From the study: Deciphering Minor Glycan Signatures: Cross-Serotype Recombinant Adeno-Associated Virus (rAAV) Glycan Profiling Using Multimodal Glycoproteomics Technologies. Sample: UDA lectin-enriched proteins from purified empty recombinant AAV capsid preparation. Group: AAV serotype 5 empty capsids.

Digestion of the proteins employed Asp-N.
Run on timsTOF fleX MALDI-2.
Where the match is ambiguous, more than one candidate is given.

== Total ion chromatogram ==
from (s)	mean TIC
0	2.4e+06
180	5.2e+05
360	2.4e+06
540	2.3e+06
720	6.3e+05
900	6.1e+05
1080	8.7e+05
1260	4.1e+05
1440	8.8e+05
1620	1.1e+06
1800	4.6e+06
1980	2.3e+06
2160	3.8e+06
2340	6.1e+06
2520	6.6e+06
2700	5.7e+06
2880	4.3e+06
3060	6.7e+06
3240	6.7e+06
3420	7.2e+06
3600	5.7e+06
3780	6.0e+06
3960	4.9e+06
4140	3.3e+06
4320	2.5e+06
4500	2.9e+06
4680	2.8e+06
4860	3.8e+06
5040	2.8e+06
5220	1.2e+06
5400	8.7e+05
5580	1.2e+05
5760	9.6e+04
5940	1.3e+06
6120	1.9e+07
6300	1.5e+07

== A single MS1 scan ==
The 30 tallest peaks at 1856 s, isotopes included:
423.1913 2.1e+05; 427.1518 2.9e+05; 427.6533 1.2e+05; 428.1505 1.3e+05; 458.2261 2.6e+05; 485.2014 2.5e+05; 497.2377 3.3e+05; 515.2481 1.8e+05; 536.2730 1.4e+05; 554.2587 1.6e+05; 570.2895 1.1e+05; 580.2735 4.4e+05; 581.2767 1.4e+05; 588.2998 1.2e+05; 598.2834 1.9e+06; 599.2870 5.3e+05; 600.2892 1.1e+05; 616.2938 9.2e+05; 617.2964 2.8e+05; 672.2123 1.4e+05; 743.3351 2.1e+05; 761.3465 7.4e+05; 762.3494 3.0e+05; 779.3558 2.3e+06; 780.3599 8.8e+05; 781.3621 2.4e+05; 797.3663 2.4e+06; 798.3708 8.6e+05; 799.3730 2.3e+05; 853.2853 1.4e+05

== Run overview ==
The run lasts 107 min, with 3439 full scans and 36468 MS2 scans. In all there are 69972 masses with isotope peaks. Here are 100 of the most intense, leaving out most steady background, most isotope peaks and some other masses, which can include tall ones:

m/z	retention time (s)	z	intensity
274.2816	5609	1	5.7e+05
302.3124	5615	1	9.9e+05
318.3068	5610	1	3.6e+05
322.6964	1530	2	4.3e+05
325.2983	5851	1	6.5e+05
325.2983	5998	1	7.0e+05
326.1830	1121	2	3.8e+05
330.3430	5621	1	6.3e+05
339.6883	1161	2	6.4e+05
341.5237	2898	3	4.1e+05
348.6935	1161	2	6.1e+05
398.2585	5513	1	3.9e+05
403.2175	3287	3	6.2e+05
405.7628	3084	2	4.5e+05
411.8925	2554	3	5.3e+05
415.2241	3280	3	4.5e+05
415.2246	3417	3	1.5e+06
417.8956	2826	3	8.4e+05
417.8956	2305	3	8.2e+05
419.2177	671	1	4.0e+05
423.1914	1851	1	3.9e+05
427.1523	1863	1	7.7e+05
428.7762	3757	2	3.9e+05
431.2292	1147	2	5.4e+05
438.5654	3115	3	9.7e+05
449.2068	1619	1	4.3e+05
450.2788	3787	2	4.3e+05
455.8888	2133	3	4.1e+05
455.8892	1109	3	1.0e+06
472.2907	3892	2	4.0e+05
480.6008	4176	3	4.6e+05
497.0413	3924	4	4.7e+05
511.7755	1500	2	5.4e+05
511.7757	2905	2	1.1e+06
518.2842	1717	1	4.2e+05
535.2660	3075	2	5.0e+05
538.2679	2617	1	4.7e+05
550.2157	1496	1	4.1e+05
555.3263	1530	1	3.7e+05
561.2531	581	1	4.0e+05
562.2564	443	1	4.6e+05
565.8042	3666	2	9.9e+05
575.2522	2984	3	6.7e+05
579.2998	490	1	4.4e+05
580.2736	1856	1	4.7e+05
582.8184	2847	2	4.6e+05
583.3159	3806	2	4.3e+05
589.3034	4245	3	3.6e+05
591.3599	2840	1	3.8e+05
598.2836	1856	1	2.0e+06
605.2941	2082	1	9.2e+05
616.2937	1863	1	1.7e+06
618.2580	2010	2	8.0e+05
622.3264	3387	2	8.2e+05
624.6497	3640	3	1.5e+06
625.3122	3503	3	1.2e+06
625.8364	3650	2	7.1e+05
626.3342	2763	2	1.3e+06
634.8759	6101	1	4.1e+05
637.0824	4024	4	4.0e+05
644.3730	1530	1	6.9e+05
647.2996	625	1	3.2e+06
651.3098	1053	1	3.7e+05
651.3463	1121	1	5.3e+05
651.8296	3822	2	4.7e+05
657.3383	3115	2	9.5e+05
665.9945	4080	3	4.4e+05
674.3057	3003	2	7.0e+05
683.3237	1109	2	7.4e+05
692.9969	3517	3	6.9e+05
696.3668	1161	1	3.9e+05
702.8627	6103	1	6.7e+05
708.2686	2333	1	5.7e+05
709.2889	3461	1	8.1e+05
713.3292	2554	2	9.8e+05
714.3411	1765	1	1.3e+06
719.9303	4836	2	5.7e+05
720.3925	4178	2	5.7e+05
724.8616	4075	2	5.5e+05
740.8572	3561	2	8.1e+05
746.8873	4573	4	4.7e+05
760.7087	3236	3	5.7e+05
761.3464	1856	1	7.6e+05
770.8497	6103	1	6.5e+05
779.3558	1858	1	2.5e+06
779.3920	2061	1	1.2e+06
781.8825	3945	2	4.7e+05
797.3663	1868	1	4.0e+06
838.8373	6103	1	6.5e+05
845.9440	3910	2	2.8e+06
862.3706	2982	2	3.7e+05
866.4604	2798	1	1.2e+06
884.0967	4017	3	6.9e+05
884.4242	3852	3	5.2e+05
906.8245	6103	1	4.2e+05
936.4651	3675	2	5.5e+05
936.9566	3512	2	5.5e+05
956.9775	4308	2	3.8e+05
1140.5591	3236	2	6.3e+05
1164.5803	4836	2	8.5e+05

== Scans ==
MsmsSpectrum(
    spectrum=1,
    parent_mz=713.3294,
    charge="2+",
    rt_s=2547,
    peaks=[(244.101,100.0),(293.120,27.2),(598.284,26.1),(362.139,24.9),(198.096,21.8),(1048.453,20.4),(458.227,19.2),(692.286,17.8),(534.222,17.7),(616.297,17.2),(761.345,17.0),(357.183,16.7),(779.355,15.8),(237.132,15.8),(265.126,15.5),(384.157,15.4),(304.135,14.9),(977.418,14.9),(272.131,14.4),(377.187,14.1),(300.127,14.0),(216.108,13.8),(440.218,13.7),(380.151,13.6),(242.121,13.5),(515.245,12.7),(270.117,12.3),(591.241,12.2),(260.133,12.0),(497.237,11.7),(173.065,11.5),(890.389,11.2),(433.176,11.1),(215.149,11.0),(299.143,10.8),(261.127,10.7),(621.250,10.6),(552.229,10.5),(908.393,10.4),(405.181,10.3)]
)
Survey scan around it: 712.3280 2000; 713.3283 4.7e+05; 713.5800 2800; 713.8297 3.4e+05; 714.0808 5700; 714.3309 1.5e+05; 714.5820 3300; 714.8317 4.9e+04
Peptide matches:
1) DGALTGTYESAVGNA: 90%
Assigned peaks:
b4 357.183
b5-H2O 440.218
b5 458.227
b6-H2O 497.237
b6 515.245
b7-H2O 598.284
b7 616.297
b8-H2O 761.345
b8 779.355
b9-H2O 890.389
b9 908.393
b10-H2O 977.418
b11-H2O 1048.453

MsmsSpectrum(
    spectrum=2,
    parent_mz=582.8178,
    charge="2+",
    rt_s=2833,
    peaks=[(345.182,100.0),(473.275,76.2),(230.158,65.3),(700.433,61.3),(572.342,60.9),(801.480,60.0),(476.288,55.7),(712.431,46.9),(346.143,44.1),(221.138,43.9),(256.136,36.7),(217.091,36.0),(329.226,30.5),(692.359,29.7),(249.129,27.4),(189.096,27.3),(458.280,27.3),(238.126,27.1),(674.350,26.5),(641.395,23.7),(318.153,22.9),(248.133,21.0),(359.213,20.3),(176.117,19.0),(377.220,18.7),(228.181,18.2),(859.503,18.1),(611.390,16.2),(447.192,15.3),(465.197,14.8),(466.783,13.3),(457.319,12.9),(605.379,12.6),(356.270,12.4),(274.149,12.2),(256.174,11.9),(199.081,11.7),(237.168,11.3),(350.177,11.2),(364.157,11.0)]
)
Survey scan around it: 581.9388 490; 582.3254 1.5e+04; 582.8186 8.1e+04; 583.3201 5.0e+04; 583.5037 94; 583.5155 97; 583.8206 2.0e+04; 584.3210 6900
Peptide matches:
1) DTFTKVKPSAA: 99%
Assigned peaks:
y4 345.182
b3-H2O 346.143
b3 364.157
int(FTK) 377.220
b4-H2O 447.192
b4 465.197
y5 473.275
int(FTKV) 476.288
y6 572.342
b6-H2O 674.350
b6 692.359
y7 700.433
y8 801.480

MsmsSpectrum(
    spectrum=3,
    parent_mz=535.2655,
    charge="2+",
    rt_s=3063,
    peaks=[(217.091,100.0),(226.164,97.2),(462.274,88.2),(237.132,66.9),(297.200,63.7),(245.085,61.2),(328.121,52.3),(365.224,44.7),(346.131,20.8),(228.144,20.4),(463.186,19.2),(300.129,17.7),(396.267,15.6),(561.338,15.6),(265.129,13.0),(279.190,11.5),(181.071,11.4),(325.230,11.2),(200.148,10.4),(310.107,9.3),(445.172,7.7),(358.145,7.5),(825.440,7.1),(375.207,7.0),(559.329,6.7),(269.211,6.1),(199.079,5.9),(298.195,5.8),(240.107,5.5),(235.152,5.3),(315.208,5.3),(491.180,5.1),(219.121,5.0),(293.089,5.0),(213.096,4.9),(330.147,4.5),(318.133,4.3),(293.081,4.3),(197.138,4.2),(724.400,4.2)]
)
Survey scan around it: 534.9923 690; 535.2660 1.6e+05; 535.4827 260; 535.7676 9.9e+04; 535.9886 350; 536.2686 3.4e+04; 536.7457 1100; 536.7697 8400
Peptide matches:
1) DETYVPKAF: 99%
Assigned peaks:
a3 318.133
b3 346.131
y3 365.224
y4 462.274
b4-H2O 491.180
y5 561.338
y6 724.400
y7 825.440

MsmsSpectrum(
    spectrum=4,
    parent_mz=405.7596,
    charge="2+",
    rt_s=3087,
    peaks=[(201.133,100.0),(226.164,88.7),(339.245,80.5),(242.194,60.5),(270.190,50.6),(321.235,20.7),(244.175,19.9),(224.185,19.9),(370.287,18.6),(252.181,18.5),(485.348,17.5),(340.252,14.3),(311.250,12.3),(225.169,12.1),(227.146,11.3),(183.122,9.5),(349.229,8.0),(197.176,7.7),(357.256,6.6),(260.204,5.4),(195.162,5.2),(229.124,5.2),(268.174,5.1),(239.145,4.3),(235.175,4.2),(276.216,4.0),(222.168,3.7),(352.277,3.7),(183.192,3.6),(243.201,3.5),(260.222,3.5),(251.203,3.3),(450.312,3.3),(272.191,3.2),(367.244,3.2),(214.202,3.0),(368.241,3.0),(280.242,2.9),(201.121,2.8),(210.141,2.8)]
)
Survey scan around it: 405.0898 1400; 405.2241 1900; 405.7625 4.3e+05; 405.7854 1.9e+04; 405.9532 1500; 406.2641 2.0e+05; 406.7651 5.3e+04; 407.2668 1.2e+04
Peptide matches:
1) DLPKLKP: 85%
Assigned peaks:
a2 201.121
y3 357.256
y4 485.348

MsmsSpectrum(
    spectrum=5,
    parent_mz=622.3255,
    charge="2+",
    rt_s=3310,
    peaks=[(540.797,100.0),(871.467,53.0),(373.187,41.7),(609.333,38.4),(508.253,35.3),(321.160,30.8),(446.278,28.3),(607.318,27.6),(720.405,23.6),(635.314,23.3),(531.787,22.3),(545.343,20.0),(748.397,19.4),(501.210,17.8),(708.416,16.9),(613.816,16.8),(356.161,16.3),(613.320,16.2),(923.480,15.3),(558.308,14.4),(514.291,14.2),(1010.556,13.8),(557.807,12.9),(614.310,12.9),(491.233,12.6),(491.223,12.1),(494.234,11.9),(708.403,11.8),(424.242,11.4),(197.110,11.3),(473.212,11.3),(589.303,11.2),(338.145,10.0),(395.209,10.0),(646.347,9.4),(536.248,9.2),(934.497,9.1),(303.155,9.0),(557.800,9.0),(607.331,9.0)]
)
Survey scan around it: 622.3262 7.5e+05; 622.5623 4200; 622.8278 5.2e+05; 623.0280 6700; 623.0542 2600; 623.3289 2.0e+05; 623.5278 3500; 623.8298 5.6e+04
Peptide matches:
1) ESRYVLTGRY: 99%
Assigned peaks:
y2-NH3 321.160
b3-NH3 356.161
b3 373.187
y3 395.209
a4 508.253
y8++ 514.291
b9++ 531.787
b4 536.248
y9++ 557.807
y9++ M+1 558.308
a5 607.318
y5 609.333
prec-H2O++ 613.320
prec-NH3++ 613.816
b5 635.314
y6 708.403
a6 720.405
b6 748.397
y7 871.467
y8-NH3 1010.556

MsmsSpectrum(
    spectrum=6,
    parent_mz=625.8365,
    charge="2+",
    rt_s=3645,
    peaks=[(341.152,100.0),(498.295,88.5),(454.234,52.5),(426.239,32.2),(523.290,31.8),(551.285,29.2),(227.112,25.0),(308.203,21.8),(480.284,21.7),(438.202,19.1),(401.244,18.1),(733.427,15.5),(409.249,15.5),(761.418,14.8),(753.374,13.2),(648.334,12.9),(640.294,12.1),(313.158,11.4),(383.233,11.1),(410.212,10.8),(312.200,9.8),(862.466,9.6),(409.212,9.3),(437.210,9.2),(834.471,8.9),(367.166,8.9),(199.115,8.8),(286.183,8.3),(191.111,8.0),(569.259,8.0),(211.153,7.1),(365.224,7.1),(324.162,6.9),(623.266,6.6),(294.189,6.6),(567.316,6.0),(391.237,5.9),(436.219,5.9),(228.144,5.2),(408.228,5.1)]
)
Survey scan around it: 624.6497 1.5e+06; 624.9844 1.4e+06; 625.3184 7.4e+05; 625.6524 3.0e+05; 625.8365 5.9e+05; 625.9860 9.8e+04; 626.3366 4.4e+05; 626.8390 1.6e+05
Peptide matches:
1) DAIPENLPPLTA: 90%
Assigned peaks:
y4-H2O 383.233
y4 401.244
y5-H2O 480.284
y5 498.295
int(PENLP) 551.285
b6-NH3 623.266
b6 640.294
int(PENLPP) 648.334
b7 753.374

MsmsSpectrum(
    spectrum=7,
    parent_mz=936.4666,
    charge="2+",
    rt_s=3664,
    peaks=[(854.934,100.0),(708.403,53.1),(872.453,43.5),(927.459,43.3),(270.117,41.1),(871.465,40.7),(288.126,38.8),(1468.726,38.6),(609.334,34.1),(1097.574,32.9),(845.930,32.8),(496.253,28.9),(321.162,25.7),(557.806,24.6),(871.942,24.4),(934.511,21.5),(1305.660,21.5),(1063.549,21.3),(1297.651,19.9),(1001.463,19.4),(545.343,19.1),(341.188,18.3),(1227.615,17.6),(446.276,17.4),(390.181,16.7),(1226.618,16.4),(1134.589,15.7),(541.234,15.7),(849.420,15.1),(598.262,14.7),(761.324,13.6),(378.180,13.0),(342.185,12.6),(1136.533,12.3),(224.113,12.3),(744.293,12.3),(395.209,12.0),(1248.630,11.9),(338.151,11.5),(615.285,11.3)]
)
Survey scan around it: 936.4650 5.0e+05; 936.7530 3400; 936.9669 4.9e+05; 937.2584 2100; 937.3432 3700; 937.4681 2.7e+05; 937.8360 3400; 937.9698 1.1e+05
Against scan 5, the neutral mass is about 628.28 Da heavier. The peaks in common include scan 5's y5, y6, y7 and y9++. Moved by the same mass, divided by the ion's charge: that scan's b3 to 1001.463 (b10 here), b9++ to 845.930 (b16++ here).
Peptide matches:
1) ESAVGNAESRYVLTGRY: 99%
Assigned peaks:
y3-NH3 378.180
y4 496.253
y9++ 557.806
y5 609.334
y6 708.403
b16++ 845.930
y7 871.465
y16++ 871.942
prec-H2O++ 927.459
b10 1001.463
y9-NH3 1097.574
y10-NH3 1226.618
y10-NH3 M+1 1227.615
y11-NH3 1297.651
y13-NH3 1468.726

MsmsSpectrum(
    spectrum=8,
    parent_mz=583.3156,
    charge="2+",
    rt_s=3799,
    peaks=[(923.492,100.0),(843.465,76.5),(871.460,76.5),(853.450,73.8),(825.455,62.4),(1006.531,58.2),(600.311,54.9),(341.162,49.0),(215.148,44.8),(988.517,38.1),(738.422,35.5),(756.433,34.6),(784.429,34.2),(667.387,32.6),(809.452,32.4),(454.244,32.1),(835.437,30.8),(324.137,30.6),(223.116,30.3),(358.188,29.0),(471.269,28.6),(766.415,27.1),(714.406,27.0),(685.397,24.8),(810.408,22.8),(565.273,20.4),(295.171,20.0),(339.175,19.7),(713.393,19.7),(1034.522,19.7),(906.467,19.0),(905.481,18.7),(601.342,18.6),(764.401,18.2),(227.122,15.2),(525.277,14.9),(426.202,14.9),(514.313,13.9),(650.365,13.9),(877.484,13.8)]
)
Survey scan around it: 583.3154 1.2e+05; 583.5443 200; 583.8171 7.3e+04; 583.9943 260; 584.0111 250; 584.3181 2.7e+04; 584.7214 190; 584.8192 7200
Peptide matches:
1) ELNSRLASYL: 99%
Assigned peaks:
b4-H2O 426.202
int(LNSR) 471.269
b5 600.311
a6 685.397
b6 713.393
a7 756.433
b7-H2O 766.415
b7 784.429
y7 809.452
a8 843.465
b8-H2O 853.450
b8 871.460
y8-H2O 905.481
y8-NH3 906.467
y8 923.492
a9 1006.531
b9 1034.522

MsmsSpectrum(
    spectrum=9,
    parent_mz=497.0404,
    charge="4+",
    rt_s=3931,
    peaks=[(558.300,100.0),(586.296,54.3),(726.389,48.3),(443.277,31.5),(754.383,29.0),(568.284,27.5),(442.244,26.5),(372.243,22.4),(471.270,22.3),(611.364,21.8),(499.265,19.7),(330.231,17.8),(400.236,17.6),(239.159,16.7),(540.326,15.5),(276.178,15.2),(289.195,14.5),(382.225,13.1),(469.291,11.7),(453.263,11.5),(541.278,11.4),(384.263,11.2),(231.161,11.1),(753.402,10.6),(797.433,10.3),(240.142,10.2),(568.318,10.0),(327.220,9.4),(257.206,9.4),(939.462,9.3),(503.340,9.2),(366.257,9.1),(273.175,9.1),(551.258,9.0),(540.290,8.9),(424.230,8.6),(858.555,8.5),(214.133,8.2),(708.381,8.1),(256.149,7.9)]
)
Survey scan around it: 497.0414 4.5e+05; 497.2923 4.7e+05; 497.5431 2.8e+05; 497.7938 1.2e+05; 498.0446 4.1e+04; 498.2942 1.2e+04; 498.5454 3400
Peptide matches:
1) DAVRGSPAANVGVKVFKKAA: 90%
Assigned peaks:
int(VGVK) 384.263
b4-H2O 424.230
b4 442.244
a5 471.270
b5 499.265
int(KVFK) 503.340
a6 558.300
b6-H2O 568.284
b6 586.296
a8 726.389
b8 754.383
b10 939.462

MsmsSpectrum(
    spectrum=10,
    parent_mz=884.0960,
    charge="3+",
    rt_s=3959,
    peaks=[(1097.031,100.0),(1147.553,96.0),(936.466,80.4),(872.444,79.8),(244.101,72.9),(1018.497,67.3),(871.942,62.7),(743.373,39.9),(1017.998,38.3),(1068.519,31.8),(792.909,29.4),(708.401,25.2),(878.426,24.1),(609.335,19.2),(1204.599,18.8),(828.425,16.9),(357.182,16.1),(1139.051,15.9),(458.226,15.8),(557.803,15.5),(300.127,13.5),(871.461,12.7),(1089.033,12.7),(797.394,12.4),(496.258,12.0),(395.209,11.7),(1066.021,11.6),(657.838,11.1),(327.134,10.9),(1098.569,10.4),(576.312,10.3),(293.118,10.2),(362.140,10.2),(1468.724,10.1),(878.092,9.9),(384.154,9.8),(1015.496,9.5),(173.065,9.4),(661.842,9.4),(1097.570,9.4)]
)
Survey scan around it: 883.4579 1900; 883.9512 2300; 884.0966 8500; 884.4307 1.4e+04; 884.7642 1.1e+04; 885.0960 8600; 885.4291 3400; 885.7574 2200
Against scan 7, the neutral mass is about 778.35 Da heavier. Recurring here: scan 7's y5, y6, y7, y9++ and y16++.
Peptide matches:
1) DGALTGTYESAVGNAESRYVLTGRY: 99%
Assigned peaks:
b4 357.182
y3 395.209
b5 458.226
y9++ 557.803
y5 609.335
y11++ 657.838
y6 708.401
y13++ 743.373
y14++ 792.909
y15++ 828.425
y7 871.461
y16++ 871.942
y16++ M+1 872.444
prec-H2O+++ 878.092
prec-NH3+++ 878.426
y17++ 936.466
y18++ 1017.998
y18++ M+1 1018.497
y19++ 1068.519
y20++ 1097.031
y9-NH3 1097.570
y9-NH3 M+1 1098.569
y21-NH3++ 1139.051
y21++ 1147.553
y13-NH3 1468.724

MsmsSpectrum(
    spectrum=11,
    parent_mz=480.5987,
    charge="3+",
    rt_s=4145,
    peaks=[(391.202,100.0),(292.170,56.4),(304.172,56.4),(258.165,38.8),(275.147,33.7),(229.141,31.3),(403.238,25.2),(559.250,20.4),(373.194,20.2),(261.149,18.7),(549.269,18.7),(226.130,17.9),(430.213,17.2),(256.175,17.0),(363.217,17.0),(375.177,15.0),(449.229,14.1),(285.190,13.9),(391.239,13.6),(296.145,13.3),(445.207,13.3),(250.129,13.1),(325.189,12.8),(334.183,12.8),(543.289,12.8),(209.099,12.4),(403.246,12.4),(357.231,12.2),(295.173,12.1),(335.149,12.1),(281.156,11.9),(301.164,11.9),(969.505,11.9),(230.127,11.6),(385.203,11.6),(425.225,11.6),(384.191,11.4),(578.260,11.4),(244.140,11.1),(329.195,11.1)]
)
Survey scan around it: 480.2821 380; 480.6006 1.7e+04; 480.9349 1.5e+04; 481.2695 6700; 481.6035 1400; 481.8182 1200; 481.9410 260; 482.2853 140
Peptide matches:
1) DKFVEGLYKVEL: 60%
Assigned peaks:
y2 261.149
b3-H2O 373.194
b3 391.202

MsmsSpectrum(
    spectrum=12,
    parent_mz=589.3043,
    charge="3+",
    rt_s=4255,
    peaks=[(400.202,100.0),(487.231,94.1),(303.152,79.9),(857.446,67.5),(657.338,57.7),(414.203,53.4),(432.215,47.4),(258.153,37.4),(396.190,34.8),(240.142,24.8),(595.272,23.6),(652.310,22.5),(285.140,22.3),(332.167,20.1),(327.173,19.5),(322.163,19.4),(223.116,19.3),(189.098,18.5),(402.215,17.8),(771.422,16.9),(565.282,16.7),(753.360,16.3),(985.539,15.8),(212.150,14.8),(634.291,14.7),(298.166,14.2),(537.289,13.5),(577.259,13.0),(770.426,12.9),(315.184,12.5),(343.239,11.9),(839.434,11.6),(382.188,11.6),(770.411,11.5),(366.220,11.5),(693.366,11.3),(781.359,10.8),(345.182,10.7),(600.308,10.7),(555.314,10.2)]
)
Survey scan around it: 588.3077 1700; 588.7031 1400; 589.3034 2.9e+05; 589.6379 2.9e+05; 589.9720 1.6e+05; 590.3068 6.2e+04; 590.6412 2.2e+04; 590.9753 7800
Peptide matches:
1) DTKSYWKSLGISPFH: 99%
Assigned peaks:
int(WK) 315.184
b3 345.182
y3-H2O 382.188
y3 400.202
int(WKS) 402.215
b4-H2O 414.203
b4 432.215
y4 487.231
int(KSYW) 565.282
b5-H2O 577.259
b5 595.272
y5 600.308
y6 657.338
a6 753.360
y7 770.426
b6 781.359
y8-H2O 839.434
y8 857.446
y9 985.539

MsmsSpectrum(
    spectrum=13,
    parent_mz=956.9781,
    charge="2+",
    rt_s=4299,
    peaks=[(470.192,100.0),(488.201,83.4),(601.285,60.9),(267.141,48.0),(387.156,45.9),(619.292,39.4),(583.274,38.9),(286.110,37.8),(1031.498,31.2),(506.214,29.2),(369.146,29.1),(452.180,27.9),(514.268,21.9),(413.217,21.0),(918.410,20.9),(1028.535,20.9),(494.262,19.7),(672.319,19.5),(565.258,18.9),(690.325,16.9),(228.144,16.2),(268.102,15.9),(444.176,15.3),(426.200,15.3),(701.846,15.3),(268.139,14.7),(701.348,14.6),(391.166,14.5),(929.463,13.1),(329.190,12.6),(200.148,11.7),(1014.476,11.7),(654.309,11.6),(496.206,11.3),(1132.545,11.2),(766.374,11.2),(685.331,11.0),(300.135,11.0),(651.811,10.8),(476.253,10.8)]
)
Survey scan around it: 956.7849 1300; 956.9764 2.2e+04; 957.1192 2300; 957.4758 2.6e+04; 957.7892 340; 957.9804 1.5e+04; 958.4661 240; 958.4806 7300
Peptide matches:
1) DSTTTIANNLTSTVQVFT: 90%
Assigned peaks:
b4-H2O 387.156
y4-H2O 476.253
b5-H2O 488.201
y4 494.262
b5 506.214
b6-H2O 601.285
b6 619.292
b7-H2O 672.319
b7 690.325
b9 918.410
b10-NH3 1014.476
b10 1031.498
b11 1132.545

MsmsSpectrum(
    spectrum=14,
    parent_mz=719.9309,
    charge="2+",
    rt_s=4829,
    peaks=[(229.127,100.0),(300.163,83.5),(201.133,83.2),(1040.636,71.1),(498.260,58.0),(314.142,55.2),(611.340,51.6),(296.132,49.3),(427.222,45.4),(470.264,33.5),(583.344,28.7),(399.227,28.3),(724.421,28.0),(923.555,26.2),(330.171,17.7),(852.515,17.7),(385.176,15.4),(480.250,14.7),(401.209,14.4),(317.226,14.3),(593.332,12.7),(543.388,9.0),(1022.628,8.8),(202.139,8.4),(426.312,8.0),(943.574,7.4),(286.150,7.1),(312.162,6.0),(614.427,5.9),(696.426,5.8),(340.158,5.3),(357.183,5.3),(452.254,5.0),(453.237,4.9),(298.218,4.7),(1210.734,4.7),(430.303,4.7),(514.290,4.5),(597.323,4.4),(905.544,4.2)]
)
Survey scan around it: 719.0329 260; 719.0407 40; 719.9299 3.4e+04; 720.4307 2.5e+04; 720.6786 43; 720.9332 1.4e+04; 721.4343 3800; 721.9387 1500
Peptide matches:
1) DLAVPSELALLKAV: 90%
Assigned peaks:
b4 399.227
y4 430.303
y5 543.388
y6 614.427
y9 943.574
y10-H2O 1022.628
y10 1040.636
y12 1210.734

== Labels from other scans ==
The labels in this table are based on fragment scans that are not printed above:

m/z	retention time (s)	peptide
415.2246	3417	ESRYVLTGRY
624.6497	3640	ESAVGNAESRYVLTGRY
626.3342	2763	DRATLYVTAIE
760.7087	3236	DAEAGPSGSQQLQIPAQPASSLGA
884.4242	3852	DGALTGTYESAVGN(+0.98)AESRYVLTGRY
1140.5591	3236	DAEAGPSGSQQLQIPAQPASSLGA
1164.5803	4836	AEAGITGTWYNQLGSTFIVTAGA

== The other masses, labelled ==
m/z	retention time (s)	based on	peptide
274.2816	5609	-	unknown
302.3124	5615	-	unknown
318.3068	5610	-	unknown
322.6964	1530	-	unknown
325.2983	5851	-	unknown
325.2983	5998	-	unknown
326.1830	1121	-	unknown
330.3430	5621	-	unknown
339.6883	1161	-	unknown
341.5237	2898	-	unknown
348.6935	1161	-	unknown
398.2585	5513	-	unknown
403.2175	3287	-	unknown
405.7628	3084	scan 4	DLPKLKP
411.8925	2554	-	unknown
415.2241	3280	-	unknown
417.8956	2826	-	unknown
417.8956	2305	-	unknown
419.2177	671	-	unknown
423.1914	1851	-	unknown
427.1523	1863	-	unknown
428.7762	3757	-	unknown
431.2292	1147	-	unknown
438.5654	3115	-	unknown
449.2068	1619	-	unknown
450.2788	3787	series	probably a PEG-type polymer or detergent, in a series 44.026 Da apart in neutral mass
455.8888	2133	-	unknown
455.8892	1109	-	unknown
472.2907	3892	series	probably a PEG-type polymer or detergent, in a series 44.026 Da apart in neutral mass
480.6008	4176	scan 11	DKFVEGLYKVEL (uncertain)
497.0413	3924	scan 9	DAVRGSPAANVGVKVFKKAA
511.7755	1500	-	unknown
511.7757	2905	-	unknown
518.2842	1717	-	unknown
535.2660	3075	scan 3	DETYVPKAF
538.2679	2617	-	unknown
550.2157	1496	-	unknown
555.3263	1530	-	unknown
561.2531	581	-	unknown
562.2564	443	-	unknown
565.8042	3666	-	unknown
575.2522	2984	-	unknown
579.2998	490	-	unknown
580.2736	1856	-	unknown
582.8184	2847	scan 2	DTFTKVKPSAA
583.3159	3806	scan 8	ELNSRLASYL
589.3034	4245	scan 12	DTKSYWKSLGISPFH
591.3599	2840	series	probably a PEG-type polymer or detergent, in a series 44.026 Da apart in neutral mass
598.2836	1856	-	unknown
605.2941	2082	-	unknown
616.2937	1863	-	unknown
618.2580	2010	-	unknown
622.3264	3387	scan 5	ESRYVLTGRY
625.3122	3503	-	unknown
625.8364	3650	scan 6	DAIPENLPPLTA
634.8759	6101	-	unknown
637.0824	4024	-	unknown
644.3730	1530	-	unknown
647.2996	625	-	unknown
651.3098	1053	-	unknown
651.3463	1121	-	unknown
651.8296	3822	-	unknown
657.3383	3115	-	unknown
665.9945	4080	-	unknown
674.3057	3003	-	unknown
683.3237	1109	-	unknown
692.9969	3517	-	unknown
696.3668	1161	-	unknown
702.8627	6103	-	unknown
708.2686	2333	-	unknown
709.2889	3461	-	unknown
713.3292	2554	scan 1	DGALTGTYESAVGNA
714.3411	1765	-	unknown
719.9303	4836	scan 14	DLAVPSELALLKAV
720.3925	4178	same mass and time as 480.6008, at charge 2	DKFVEGLYKVEL (uncertain)
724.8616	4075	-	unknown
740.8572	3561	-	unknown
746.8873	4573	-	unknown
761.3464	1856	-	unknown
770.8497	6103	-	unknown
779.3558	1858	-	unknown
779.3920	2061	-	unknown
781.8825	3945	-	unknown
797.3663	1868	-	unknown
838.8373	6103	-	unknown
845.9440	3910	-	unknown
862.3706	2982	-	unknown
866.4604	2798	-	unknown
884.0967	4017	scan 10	DGALTGTYESAVGNAESRYVLTGRY
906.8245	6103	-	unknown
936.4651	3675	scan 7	ESAVGNAESRYVLTGRY
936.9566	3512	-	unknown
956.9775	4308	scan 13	DSTTTIANNLTSTVQVFT